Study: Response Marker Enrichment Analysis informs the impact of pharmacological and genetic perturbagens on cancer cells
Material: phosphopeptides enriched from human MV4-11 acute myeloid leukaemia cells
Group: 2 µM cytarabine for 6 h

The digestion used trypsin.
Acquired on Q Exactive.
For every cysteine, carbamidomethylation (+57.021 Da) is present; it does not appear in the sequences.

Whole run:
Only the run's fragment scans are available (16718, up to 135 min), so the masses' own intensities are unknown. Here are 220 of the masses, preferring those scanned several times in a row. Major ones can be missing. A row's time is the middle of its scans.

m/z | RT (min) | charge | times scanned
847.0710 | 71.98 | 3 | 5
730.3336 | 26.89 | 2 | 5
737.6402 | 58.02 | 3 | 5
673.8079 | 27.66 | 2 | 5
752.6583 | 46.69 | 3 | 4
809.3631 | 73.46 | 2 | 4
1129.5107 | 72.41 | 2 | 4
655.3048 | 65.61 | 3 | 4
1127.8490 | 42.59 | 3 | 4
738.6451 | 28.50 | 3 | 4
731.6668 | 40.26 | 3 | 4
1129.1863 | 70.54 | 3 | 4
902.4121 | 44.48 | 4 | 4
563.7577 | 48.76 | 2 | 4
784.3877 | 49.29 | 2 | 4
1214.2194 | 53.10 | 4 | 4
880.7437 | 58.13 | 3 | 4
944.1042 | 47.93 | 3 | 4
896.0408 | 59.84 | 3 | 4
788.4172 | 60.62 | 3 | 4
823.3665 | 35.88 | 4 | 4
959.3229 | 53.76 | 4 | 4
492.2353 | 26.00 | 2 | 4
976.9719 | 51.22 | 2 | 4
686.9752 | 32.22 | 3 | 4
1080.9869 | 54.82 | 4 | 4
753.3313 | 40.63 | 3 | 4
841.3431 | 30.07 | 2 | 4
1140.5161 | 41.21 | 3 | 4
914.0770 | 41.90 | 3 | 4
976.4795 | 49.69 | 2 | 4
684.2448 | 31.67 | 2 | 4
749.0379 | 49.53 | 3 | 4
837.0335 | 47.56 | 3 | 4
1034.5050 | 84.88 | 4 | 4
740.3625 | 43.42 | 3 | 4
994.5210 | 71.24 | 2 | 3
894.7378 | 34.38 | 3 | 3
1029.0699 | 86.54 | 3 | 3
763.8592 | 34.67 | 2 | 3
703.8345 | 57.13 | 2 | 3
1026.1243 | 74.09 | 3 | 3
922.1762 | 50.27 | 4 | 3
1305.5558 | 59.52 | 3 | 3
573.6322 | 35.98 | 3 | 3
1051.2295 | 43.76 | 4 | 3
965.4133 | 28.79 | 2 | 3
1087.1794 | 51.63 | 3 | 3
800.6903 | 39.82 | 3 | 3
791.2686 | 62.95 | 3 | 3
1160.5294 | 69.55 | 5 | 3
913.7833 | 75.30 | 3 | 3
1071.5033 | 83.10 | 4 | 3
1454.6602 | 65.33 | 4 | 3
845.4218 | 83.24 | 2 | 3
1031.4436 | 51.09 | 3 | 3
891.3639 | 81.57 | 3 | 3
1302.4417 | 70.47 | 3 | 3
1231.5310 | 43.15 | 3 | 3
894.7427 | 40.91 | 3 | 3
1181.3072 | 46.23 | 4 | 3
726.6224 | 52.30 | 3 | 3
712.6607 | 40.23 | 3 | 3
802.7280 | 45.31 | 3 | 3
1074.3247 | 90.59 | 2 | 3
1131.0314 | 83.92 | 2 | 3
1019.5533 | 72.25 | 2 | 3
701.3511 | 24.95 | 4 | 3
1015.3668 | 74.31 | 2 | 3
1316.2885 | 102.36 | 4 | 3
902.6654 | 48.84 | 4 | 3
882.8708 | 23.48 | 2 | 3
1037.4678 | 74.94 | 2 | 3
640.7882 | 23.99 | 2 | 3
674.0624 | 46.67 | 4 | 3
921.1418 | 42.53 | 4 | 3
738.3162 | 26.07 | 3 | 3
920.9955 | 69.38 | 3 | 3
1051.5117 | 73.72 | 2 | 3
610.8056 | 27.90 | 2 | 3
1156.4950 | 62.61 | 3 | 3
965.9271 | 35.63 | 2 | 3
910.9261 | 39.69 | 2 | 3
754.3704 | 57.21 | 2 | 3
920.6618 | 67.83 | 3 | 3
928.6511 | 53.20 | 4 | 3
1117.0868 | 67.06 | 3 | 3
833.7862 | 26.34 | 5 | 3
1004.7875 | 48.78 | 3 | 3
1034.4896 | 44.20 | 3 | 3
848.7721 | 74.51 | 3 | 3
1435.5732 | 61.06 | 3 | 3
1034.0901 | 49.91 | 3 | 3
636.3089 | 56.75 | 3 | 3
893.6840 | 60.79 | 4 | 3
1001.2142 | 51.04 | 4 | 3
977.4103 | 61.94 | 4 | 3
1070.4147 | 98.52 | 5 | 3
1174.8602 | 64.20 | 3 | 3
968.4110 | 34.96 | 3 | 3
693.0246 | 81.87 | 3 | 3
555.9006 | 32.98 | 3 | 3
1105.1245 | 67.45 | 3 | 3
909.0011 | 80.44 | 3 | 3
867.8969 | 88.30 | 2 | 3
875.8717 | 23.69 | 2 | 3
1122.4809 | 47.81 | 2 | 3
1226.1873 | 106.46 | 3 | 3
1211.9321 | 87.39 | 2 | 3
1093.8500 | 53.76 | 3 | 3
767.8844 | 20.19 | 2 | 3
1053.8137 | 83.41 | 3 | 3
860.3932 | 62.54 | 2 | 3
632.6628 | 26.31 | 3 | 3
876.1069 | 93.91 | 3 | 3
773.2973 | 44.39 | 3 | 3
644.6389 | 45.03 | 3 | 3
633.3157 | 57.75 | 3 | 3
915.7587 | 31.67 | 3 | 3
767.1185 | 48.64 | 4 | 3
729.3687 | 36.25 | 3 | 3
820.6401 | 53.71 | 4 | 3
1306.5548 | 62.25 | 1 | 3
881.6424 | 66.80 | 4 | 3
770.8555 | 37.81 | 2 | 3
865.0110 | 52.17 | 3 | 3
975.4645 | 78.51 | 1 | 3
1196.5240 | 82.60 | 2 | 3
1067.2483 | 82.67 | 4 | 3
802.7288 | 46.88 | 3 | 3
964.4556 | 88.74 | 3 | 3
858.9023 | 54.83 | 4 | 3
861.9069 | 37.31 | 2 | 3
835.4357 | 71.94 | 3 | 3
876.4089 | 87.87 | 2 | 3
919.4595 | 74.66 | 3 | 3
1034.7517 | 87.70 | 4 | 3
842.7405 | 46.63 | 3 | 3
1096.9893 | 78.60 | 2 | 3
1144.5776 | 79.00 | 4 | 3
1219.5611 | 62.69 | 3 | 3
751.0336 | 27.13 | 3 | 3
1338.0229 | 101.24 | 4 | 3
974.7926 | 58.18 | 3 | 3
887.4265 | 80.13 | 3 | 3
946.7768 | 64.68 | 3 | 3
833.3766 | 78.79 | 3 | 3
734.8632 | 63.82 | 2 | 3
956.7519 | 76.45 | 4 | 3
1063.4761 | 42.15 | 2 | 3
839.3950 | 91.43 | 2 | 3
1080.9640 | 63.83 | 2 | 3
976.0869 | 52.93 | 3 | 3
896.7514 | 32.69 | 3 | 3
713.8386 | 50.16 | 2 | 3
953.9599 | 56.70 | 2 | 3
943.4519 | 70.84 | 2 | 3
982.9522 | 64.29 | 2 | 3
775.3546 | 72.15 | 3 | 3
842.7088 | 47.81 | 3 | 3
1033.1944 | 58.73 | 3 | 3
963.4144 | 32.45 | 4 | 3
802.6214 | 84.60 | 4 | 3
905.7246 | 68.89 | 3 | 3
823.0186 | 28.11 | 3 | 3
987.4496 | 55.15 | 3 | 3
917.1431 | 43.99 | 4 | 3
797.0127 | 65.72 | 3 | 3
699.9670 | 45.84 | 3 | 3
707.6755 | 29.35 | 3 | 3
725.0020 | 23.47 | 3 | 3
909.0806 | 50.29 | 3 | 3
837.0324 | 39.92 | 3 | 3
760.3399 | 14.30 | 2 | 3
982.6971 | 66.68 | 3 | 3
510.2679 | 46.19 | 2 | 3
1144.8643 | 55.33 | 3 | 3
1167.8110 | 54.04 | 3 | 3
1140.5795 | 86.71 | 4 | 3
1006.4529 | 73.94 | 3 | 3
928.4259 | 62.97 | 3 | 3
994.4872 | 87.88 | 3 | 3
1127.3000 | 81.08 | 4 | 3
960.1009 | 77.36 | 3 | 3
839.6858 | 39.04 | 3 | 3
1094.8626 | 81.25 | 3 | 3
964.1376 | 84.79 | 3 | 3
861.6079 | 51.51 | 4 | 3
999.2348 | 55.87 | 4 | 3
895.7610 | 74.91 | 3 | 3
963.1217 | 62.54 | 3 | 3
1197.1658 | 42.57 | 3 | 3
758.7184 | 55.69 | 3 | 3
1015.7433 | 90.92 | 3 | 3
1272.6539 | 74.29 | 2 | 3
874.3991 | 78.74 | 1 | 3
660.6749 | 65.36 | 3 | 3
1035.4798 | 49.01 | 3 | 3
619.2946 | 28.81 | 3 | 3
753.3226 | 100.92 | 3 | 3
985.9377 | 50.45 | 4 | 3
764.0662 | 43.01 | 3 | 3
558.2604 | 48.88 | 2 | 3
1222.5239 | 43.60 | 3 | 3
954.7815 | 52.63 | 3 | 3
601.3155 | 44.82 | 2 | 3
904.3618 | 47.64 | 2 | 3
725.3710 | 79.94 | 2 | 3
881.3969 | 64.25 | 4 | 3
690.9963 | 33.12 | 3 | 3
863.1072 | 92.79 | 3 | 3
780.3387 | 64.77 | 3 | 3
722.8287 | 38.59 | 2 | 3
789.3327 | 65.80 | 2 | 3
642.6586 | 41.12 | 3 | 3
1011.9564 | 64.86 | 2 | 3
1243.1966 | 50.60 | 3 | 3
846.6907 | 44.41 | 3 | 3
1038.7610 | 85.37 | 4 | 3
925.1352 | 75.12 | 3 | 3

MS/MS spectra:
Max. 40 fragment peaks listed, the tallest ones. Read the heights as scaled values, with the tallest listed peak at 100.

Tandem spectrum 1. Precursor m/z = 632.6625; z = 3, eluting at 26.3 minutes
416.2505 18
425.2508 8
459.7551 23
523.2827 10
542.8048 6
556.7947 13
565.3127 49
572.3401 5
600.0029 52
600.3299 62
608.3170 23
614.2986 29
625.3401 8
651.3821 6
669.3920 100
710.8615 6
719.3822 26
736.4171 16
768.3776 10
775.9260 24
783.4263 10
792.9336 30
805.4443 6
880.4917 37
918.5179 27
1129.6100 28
Fragment ions: 669.3920 (y6), 600.0029 (prec-H3PO4+++), 565.3127 (b11-H3PO4++), 880.4917 (y8), 792.9336 (y15-H3PO4++), 614.2986 (b11++), 1129.6100 (b11-H3PO4), 918.5179 (b9-H3PO4), 719.3822 (b7-NH3), 775.9260 (b15-H3PO4++), 608.3170 (b6), 459.7551 (b9-H3PO4++), 416.2505 (b8-H2O++), 736.4171 (b7), 768.3776 (b14++), 783.4263 (y7), 425.2508 (b8++), 651.3821 (y6-H2O), 572.3401 (y5)
Assignment: GRPPAEKLS[+79.9663]PNPPNLTK [0.99]

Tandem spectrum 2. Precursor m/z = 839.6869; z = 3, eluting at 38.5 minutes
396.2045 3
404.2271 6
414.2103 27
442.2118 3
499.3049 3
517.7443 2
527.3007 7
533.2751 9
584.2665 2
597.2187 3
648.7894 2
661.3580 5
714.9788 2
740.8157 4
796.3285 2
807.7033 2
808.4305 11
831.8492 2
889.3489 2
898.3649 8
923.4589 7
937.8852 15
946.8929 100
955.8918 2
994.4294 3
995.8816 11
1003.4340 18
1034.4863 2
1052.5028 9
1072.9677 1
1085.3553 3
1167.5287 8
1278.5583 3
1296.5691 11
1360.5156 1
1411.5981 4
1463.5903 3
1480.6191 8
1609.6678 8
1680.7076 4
Fragment ions: 946.8929 (y16-H3PO4++), 414.2103 (b3), 1003.4340 (y17-H3PO4++), 808.4305 (y6), 995.8816 (y16++), 1296.5691 (y10), 533.2751 (FKEQ internal), 1052.5028 (y8), 1167.5287 (y9), 1480.6191 (y12-H3PO4), 898.3649 (y15-H3PO4++), 1609.6678 (y13-H3PO4), 527.3007 (b4), 923.4589 (y7), 404.2271 (y3), 661.3580 (y5), 740.8157 (y12-H3PO4++), 1680.7076 (y14-H3PO4), 1411.5981 (y11), 396.2045 (b3-H2O), 499.3049 (a4), 1278.5583 (y10-H2O), 1034.4863 (y8-H2O), 648.7894 (y10++), 517.7443 (y8-H2O++), 584.2665 (y9++)
Assignment: IYHLPDAES[+79.9663]DEDEDFKEQTR [0.99]

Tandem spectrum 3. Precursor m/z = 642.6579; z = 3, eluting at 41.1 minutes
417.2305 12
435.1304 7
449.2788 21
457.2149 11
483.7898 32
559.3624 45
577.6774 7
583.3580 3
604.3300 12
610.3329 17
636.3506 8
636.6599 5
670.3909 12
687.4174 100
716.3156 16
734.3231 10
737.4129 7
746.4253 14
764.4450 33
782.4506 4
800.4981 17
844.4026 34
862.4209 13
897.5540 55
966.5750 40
Fragment ions: 687.4174 (y6), 897.5540 (y8), 559.3624 (y5), 966.5750 (y9-H3PO4), 844.4026 (b7-H2O), 764.4450 (b7-H3PO4), 483.7898 (y9-H3PO4++), 449.2788 (y8++), 800.4981 (y7), 716.3156 (b6-H2O), 862.4209 (b7), 670.3909 (y6-NH3), 734.3231 (b6), 636.3506 (b6-H3PO4), 737.4129 (y13++), 636.6599 (prec-H2O+++)
Assignment: ERS[+79.9663]PALKS[+79.9663]PLQSVVVR [0.90]

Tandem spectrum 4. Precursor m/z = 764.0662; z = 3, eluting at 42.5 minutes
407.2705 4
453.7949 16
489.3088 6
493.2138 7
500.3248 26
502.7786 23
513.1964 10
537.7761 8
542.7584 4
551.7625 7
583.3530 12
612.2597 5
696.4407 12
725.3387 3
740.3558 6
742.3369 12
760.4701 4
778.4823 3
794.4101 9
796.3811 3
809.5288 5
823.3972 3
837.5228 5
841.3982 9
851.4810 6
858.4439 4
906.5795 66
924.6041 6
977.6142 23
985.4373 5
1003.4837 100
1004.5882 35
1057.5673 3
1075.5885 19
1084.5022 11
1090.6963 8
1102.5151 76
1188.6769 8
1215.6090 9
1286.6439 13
Fragment ions: 1102.5151 (b10), 906.5795 (y8-H3PO4), 500.3248 (y4), 977.6142 (y9-H3PO4), 502.7786 (y8++), 1075.5885 (y9), 453.7949 (y8-H3PO4++), 1286.6439 (b12), 583.3530 (y5-H3PO4), 696.4407 (y6-H3PO4), 1084.5022 (b10-H2O), 513.1964 (PQDGD internal), 794.4101 (y6), 1215.6090 (b11), 1090.6963 (y10-H3PO4), 1188.6769 (y10), 493.2138 (b9-H2O++), 551.7625 (b10++), 851.4810 (y16-H3PO4++), 489.3088 (y9-H3PO4++), 612.2597 (PQDGDV internal), 985.4373 (b9-H2O), 809.5288 (y7-H3PO4), 542.7584 (b10-H2O++), 1057.5673 (y9-H2O)
Assignment: NFTKPQDGDVIAPLIT[+79.9663]PQKK [0.90]

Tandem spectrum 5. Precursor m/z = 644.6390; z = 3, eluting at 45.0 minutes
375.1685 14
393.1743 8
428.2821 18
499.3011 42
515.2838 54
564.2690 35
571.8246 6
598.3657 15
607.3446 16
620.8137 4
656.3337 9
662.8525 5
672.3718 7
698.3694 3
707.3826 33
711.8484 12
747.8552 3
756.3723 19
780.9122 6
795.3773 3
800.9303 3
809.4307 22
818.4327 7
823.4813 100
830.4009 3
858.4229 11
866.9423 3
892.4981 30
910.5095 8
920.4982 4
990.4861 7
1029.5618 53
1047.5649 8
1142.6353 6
Fragment ions: 823.4813 (y8), 515.2838 (y10-H3PO4++), 1029.5618 (y10-H3PO4), 499.3011 (y5), 564.2690 (y10++), 707.3826 (y14-H3PO4++), 892.4981 (y9-H3PO4), 809.4307 (y16-H3PO4++), 756.3723 (y14++), 607.3446 (y12-H3PO4++), 598.3657 (y6), 711.8484 (y13-H2O++), 858.4229 (y16++), 656.3337 (y12++), 990.4861 (y9), 1142.6353 (y11-H3PO4), 571.8246 (y11-H3PO4++), 780.9122 (y15-H3PO4++), 620.8137 (y11++), 830.4009 (b17-H3PO4++), 747.8552 (y14-NH3++), 866.9423 (y17-H3PO4++)
Assignment: TDGFAEAIHS[+79.9663]PQVAGVPR [0.99]

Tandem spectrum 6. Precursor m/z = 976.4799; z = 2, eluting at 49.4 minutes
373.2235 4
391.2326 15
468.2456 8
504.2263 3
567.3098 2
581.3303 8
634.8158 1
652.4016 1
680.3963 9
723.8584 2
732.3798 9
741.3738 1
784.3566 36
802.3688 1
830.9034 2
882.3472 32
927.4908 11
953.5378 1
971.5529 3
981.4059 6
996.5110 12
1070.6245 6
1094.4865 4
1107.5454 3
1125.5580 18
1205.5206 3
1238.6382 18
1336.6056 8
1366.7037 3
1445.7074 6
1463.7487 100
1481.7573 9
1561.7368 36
Fragment ions: 1463.7487 (y13-H3PO4), 784.3566 (y7-H3PO4), 1561.7368 (y13), 882.3472 (y7), 1238.6382 (y11-H3PO4), 1125.5580 (y10-H3PO4), 391.2326 (b3), 996.5110 (y9-H3PO4), 927.4908 (prec-H3PO4++), 732.3798 (y13-H3PO4++), 680.3963 (PQLEIV internal), 468.2456 (PQLE internal), 1336.6056 (y11), 581.3303 (PQLEI internal), 1070.6245 (b9), 981.4059 (y8), 1094.4865 (y9), 373.2235 (b3-H2O), 1366.7037 (y12-H3PO4), 1205.5206 (y10-H2O), 971.5529 (b8), 830.9034 (y14++), 953.5378 (b8-H2O)
Assignment: YKVPQLEIVPNS[+79.9663]AEER [0.99]

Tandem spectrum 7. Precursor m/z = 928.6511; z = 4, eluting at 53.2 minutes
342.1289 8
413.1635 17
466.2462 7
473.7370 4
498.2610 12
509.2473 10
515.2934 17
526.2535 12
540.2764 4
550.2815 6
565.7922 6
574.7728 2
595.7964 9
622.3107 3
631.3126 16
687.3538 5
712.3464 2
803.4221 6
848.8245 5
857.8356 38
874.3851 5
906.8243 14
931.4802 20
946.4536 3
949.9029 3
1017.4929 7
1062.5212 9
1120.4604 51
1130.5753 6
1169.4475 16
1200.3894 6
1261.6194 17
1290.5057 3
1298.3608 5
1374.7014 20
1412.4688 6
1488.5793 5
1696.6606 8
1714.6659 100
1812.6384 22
Fragment ions: 1714.6659 (y15-H3PO4), 1120.4604 (y20-H3PO4++), 857.8356 (y15-H3PO4++), 1812.6384 (y15), 1374.7014 (b13), 931.4802 (b9), 413.1635 (PEDA internal), 515.2934 (y4), 1261.6194 (b12), 1169.4475 (y20++), 631.3126 (b12++), 906.8243 (y15++), 526.2535 (PEDAI internal), 595.7964 (b11++), 1062.5212 (b10), 342.1289 (PED internal), 466.2462 (b9++), 803.4221 (b8), 550.2815 (b5), 1488.5793 (y13-H3PO4), 874.3851 (y7), 1290.5057 (y11), 949.9029 (y17-H3PO4++), 622.3107 (b12-H2O++)
Assignment: MLPHAPGVQMQAIPEDAIPEES[+79.9663]GDEDEDDPDKR [0.90]

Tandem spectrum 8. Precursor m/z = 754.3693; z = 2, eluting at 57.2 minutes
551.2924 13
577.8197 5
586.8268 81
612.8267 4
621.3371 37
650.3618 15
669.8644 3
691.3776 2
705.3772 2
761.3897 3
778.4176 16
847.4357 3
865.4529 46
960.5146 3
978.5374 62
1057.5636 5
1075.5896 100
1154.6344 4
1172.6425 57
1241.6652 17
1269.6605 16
Fragment ions: 1075.5896 (y9), 586.8268 (y10++), 978.5374 (y8), 1172.6425 (y10), 865.4529 (y7), 621.3371 (y11-H3PO4++), 1241.6652 (y11-H3PO4), 778.4176 (y6), 650.3618 (y5), 551.2924 (y4), 577.8197 (y10-H2O++), 1154.6344 (y10-H2O), 847.4357 (y7-H2O), 761.3897 (y6-NH3), 669.8644 (y12-H3PO4++), 705.3772 (prec-H3PO4++)
Assignment: APS[+79.9663]PPLSQVFQTR [0.99]

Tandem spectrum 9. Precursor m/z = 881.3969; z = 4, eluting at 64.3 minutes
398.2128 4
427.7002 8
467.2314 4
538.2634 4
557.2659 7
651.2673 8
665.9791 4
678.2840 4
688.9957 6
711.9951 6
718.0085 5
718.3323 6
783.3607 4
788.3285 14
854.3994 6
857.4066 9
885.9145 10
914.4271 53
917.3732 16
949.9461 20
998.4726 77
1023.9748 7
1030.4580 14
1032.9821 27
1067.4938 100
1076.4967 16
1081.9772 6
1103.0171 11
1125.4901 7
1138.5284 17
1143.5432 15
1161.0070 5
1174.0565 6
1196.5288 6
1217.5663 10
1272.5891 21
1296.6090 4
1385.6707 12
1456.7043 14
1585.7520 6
Fragment ions: 998.4726 (y19++), 914.4271 (y17++), 1032.9821 (y20-H3PO4++), 1272.5891 (y10), 949.9461 (y18++), 1076.4967 (y21-H3PO4++), 917.3732 (y7), 1143.5432 (y9), 1456.7043 (y12), 788.3285 (y6), 1030.4580 (y8), 1385.6707 (y11), 885.9145 (y16++), 857.4066 (y15++), 651.2673 (y5), 1125.4901 (y21++), 1585.7520 (y13), 1196.5288 (y23++), 1081.9772 (y20++), 1161.0070 (y22++), 665.9791 (y19+++)
Assignment: STAPSAAASASASAAASS[+79.9663]PAGGGAEALELLEHCGVCR [0.98]

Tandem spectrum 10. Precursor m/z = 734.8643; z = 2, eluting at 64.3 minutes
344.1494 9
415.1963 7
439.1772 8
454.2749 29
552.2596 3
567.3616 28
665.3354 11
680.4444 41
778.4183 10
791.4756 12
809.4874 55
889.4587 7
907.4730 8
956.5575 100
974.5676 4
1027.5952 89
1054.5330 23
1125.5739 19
Fragment ions: 956.5575 (y8-H3PO4), 1027.5952 (y9-H3PO4), 809.4874 (y7-H3PO4), 680.4444 (y6-H3PO4), 454.2749 (y4-H3PO4), 567.3616 (y5-H3PO4), 1054.5330 (y8), 1125.5739 (y9), 665.3354 (y5), 778.4183 (y6), 907.4730 (y7), 439.1772 (y3), 415.1963 (b5), 889.4587 (y7-H2O), 552.2596 (y4)
Assignment: ASGQAFELILS[+79.9663]PR [0.99]

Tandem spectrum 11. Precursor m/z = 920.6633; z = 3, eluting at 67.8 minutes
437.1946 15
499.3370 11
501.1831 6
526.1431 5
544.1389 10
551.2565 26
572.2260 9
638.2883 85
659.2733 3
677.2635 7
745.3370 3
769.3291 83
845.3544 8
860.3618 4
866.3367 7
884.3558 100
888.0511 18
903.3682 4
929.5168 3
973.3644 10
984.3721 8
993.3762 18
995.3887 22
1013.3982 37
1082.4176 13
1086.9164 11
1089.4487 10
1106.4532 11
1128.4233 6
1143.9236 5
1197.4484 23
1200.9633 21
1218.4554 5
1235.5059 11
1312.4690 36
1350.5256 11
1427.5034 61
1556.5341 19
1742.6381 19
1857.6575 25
Fragment ions: 884.3558 (y7), 638.2883 (y5), 769.3291 (y6), 1427.5034 (y12-H3PO4), 1013.3982 (y8), 1312.4690 (y11-H3PO4), 551.2565 (y4), 1857.6575 (y15-H3PO4), 1197.4484 (y10-H3PO4), 995.3887 (y8-H2O), 1556.5341 (y13-H3PO4), 993.3762 (y16-H3PO4++), 1235.5059 (b9), 1350.5256 (b10), 1089.4487 (b8-NH3), 677.2635 (b5), 866.3367 (y7-H2O), 1128.4233 (y9), 903.3682 (b7-NH3)
Assignment: DFNNWKDWEDDS[+79.9663]DEDMSNFDR [0.99]

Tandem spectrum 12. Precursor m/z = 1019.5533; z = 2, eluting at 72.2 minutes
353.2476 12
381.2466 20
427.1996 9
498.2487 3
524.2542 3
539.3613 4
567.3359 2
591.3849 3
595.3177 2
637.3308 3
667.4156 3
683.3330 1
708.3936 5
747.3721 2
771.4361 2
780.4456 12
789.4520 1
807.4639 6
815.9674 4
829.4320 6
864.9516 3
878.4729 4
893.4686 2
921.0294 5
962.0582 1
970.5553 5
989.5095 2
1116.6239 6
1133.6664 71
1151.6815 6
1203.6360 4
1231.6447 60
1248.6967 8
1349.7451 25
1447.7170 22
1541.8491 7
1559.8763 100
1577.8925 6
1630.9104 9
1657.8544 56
Fragment ions: 1559.8763 (y14-H3PO4), 1133.6664 (y10-H3PO4), 1231.6447 (y10), 1657.8544 (y14), 1349.7451 (y12-H3PO4), 1447.7170 (y12), 381.2466 (b4), 780.4456 (y14-H3PO4++), 1630.9104 (y15-H3PO4), 1248.6967 (y11-H3PO4), 807.4639 (b8), 829.4320 (y14++), 921.0294 (y17-H3PO4++), 970.5553 (prec-H3PO4++), 815.9674 (y15-H3PO4++), 878.4729 (y7), 864.9516 (y15++), 591.3849 (b6), 667.4156 (y6-H3PO4), 637.3308 (y5), 567.3359 (y10-H3PO4++), 595.3177 (PQQLQ internal), 747.3721 (y6-H2O), 989.5095 (y8-NH3), 789.4520 (b8-H2O)
Assignment: VPLAPITDPQQLQLS[+79.9663]PLK [0.99]

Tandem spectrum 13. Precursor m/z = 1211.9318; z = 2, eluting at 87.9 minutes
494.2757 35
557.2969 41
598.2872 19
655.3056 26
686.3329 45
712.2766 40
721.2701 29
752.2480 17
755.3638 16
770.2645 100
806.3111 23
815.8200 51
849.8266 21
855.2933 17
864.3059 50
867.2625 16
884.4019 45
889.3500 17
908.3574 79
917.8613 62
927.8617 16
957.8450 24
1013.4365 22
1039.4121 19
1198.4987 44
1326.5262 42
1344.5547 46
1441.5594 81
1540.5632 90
Fragment ions: 770.2645 (b13-H3PO4++), 864.3059 (b15-H3PO4++), 884.4019 (b8-H3PO4), 686.3329 (b6), 557.2969 (b5), 655.3056 (y6), 1013.4365 (b9-H3PO4), 598.2872 (y5), 755.3638 (b7-H3PO4)
Assignment: VEAKEES[+79.9663]EES[+79.9663]DEDMGFGLFD [0.90]

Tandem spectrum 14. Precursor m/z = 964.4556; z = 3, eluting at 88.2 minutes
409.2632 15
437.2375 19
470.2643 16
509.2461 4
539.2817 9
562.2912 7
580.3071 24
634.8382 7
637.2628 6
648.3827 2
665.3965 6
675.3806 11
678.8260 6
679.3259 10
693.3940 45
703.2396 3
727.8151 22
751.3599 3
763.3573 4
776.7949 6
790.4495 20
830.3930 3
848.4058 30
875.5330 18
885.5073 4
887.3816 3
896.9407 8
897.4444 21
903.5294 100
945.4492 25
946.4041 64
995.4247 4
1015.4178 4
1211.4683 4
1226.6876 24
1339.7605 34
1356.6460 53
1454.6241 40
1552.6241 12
Fragment ions: 903.5294 (b8), 946.4041 (y8), 693.3940 (b6), 1454.6241 (y14-H3PO4), 1339.7605 (b12), 848.4058 (y8-H3PO4), 580.3071 (b5), 1226.6876 (b11), 727.8151 (y14-H3PO4++), 790.4495 (b7), 875.5330 (a8), 470.2643 (y4), 1552.6241 (y14), 675.3806 (b6-H2O), 539.2817 (y5-H3PO4), 562.2912 (b5-H2O), 637.2628 (y5), 665.3965 (a6), 776.7949 (y14++), 885.5073 (b8-H2O), 1015.4178 (y9-H3PO4), 703.2396 (PPDS[+79.9663]PE internal), 751.3599 (y7-H3PO4)
Assignment: HLLTDLPLPPELPGGDLS[+79.9663]PPDS[+79.9663]PEPK [0.90]

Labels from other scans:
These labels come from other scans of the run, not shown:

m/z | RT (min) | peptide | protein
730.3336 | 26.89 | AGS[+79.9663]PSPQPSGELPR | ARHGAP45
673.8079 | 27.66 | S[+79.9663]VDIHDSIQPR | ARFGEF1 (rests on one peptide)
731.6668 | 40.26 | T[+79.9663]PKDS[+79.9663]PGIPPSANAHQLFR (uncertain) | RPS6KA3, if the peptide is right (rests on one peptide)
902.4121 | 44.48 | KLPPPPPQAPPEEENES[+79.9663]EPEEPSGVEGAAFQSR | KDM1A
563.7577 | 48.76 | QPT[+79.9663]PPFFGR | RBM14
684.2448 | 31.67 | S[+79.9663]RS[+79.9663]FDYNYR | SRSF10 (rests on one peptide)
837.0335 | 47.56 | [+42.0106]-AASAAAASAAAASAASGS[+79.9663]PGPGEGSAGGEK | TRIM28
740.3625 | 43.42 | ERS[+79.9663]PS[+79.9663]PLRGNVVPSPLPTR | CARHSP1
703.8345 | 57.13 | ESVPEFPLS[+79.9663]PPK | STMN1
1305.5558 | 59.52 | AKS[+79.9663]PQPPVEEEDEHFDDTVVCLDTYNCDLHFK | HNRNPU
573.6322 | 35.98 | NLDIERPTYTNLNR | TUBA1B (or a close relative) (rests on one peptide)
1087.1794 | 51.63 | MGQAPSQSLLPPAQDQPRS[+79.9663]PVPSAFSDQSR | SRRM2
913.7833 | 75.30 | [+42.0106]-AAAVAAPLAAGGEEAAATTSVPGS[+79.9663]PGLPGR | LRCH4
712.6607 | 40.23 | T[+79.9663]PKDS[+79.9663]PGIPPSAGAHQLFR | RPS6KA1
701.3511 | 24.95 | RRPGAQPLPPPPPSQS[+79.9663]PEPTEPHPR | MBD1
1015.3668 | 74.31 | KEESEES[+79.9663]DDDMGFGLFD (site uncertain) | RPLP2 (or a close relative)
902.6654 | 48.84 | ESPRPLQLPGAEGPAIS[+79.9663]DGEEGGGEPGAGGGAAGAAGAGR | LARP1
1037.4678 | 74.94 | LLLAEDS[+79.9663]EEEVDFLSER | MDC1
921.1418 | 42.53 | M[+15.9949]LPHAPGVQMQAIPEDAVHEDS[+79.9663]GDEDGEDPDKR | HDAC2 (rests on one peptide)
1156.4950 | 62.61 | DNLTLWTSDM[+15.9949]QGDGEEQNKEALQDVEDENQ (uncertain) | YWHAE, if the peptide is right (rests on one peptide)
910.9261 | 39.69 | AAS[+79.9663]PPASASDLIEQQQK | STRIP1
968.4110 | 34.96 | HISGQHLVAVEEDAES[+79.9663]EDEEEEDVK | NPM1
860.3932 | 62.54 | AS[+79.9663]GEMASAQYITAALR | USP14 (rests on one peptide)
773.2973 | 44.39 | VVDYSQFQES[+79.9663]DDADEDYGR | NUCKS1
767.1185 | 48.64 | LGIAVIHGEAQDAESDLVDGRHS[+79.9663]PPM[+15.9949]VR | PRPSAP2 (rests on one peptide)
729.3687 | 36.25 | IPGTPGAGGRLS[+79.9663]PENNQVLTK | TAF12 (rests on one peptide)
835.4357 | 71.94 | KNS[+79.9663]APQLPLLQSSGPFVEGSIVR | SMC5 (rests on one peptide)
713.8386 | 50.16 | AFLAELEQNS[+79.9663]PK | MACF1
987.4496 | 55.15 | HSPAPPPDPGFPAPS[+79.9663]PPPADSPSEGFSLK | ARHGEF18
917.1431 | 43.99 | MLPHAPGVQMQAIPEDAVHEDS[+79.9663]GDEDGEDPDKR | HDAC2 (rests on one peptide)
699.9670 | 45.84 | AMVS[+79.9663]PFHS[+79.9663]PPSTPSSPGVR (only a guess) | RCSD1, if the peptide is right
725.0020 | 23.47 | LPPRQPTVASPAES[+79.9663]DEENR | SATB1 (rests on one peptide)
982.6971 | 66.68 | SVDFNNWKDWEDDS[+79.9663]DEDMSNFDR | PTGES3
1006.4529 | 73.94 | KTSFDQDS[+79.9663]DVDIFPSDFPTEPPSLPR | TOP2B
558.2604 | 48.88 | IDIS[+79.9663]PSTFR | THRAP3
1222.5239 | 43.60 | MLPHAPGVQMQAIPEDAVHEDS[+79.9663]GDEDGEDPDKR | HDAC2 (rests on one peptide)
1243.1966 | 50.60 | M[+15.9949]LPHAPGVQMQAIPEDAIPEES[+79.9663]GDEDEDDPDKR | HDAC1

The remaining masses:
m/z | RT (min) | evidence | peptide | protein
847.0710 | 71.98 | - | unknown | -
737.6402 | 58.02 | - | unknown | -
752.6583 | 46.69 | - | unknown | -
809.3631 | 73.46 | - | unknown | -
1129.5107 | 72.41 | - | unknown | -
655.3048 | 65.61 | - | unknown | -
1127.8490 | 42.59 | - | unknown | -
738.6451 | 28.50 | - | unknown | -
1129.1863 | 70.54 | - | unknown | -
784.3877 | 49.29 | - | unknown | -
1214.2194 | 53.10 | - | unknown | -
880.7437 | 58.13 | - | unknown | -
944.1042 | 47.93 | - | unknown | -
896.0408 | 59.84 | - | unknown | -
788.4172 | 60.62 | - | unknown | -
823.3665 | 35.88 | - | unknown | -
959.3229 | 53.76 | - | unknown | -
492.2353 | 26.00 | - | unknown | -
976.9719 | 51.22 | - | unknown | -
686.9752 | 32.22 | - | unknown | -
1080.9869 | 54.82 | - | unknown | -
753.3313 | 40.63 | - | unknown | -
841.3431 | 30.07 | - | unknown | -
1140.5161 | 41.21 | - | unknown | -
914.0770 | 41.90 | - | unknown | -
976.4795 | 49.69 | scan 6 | YKVPQLEIVPNS[+79.9663]AEER | CSN1S1 of Bos taurus, a contaminant
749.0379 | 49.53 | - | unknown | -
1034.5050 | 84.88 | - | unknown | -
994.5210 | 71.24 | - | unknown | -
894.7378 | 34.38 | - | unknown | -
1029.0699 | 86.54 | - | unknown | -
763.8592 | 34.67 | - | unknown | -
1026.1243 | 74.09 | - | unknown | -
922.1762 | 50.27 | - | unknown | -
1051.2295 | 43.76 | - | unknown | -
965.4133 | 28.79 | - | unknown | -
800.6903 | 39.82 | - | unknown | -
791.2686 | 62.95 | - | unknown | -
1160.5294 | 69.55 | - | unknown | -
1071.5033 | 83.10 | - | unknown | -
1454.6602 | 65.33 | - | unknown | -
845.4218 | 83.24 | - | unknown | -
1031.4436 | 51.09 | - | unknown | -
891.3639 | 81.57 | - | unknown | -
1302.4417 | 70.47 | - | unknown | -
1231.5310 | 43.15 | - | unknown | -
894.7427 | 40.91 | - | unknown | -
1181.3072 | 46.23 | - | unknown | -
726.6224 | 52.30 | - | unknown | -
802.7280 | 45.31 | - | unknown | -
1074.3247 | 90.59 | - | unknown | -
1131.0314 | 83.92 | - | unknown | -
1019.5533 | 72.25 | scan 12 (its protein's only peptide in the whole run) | VPLAPITDPQQLQLS[+79.9663]PLK | RRM2 (rests on one peptide)
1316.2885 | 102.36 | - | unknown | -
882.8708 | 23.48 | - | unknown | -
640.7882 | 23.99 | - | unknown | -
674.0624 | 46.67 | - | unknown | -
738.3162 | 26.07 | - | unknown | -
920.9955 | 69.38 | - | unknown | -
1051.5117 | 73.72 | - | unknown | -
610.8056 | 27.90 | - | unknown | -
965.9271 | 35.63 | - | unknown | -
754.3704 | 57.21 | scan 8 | APS[+79.9663]PPLSQVFQTR | EIF4ENIF1
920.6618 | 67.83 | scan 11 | DFNNWKDWEDDS[+79.9663]DEDMSNFDR | PTGES3
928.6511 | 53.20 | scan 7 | MLPHAPGVQMQAIPEDAIPEES[+79.9663]GDEDEDDPDKR | HDAC1
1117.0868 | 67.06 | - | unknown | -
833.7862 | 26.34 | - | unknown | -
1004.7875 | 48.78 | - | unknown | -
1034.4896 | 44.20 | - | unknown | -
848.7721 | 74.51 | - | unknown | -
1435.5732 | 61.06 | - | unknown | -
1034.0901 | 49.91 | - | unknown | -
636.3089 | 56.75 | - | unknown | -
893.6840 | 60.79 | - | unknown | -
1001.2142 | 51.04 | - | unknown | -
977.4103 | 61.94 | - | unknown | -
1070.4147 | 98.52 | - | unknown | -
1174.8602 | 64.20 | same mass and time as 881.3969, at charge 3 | STAPSAAASASASAAASS[+79.9663]PAGGGAEALELLEHCGVCR | TRIM28
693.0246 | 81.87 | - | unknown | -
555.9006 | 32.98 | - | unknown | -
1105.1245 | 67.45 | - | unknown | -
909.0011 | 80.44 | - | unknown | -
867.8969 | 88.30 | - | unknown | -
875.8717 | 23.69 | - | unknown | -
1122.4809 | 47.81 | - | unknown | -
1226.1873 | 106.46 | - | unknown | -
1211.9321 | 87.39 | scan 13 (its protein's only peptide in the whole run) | VEAKEES[+79.9663]EES[+79.9663]DEDMGFGLFD | RPLP0P6 (or a close relative) (rests on one peptide)
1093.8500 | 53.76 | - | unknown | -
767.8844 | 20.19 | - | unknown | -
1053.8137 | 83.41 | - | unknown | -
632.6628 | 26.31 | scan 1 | GRPPAEKLS[+79.9663]PNPPNLTK | SMARCA4
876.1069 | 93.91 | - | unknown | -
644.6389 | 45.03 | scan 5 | TDGFAEAIHS[+79.9663]PQVAGVPR | TPR
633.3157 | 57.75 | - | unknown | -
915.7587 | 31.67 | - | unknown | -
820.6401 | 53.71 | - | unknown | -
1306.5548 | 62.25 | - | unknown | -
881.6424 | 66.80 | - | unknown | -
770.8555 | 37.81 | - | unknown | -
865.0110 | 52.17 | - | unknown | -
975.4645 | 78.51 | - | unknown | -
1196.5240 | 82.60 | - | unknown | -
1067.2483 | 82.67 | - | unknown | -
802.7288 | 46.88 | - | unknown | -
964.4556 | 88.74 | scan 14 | HLLTDLPLPPELPGGDLS[+79.9663]PPDS[+79.9663]PEPK | CDK12
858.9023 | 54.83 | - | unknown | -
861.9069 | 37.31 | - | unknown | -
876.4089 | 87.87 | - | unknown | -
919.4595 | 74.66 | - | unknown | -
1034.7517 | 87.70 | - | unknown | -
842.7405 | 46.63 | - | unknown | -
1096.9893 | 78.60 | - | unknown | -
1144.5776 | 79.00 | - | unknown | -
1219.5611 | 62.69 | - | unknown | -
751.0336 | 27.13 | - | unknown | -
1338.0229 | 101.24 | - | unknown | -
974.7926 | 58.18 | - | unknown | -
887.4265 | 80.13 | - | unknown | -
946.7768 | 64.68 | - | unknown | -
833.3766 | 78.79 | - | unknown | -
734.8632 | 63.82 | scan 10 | ASGQAFELILS[+79.9663]PR | STMN1
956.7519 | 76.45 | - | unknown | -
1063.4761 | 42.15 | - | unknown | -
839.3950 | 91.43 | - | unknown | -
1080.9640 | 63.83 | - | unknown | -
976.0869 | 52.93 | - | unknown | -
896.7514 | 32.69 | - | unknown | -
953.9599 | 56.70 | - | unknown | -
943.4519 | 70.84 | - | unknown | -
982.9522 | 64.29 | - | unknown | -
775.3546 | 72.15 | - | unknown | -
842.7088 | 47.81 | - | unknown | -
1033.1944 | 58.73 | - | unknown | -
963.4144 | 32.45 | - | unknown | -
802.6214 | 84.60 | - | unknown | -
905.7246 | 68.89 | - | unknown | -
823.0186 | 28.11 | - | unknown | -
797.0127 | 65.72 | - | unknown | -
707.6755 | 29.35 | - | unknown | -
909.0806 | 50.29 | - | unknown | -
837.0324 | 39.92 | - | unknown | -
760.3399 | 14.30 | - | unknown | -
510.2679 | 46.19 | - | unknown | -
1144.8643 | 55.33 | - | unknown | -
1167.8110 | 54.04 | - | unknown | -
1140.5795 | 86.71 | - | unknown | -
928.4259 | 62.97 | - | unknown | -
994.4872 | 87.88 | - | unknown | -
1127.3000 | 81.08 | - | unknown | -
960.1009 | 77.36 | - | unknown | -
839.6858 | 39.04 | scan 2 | IYHLPDAES[+79.9663]DEDEDFKEQTR | SEPTIN2
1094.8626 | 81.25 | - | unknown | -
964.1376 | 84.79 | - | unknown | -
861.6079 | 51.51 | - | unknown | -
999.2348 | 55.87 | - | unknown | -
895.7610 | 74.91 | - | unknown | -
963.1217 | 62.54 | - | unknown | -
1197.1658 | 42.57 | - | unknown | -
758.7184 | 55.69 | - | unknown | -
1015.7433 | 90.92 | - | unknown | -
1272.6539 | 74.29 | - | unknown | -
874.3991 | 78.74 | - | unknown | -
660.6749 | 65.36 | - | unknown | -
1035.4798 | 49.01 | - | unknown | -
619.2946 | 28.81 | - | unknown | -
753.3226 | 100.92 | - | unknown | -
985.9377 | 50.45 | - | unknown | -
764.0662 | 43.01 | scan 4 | NFTKPQDGDVIAPLIT[+79.9663]PQKK | SAMHD1
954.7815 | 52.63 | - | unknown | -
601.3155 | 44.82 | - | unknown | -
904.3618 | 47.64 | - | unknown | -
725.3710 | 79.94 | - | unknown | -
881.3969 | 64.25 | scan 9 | STAPSAAASASASAAASS[+79.9663]PAGGGAEALELLEHCGVCR | TRIM28
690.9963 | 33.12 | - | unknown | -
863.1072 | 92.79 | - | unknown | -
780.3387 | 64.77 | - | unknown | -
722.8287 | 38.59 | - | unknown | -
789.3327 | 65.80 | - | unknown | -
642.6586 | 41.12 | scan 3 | ERS[+79.9663]PALKS[+79.9663]PLQSVVVR | THRAP3
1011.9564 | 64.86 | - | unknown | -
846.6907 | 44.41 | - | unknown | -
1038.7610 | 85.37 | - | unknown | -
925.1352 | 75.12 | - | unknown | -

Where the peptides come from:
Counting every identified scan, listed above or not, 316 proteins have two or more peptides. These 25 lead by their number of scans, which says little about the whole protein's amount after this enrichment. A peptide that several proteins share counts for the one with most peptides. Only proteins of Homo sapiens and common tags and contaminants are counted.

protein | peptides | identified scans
Serine/arginine repetitive matrix protein 2 (SRRM2, Q9UQ35) | 32 | 79
Eukaryotic translation initiation factor 4E-binding protein 1 (EIF4EBP1, Q13541) | 6 | 79
Nucleophosmin (NPM1, P06748) | 12 | 69
Transcription intermediary factor 1-beta (TRIM28, Q13263) | 9 | 56
Lymphocyte-specific protein 1 (LSP1, P33241) | 3 | 50
Heterogeneous nuclear ribonucleoprotein U (HNRNPU, Q00839) | 11 | 27
Prostaglandin E synthase 3 (PTGES3, Q15185) | 3 | 27
Histone deacetylase 1 (HDAC1, Q13547) | 2 | 24
Protein scribble homolog (SCRIB, Q14160) | 8 | 23
Bcl-2-associated transcription factor 1 (BCLAF1, Q9NYF8) | 7 | 23
Protein LSM14 homolog A (LSM14A, Q8ND56) | 7 | 23
La-related protein 1 (LARP1, Q6PKG0) | 8 | 22
Stathmin (STMN1, P16949) | 4 | 22
Eukaryotic translation initiation factor 2 subunit 2 (EIF2S2, P20042) | 3 | 22
Serine/arginine repetitive matrix protein 1 (SRRM1, Q8IYB3) | 10 | 18
Rho guanine nucleotide exchange factor 2 (ARHGEF2, Q92974) | 4 | 18
Retinoblastoma-associated protein (RB1, P06400) | 8 | 17
CapZ-interacting protein (RCSD1, Q6JBY9) | 6 | 17
Alpha-S1-casein (CSN1S1, P02662, Bos taurus), a common contaminant | 3 | 17
Eukaryotic translation initiation factor 3 subunit J (EIF3J, O75822) | 2 | 17
DNA topoisomerase 2-beta (TOP2B, Q02880) | 5 | 16
Rho GTPase-activating protein 45 (ARHGAP45, Q92619) | 5 | 16
Ribosomal protein S6 kinase alpha-1 (RPS6KA1, Q15418) | 4 | 16
DNA replication licensing factor MCM2 (MCM2, P49736) | 5 | 14
Rho GTPase-activating protein 17 (ARHGAP17, Q68EM7) | 4 | 14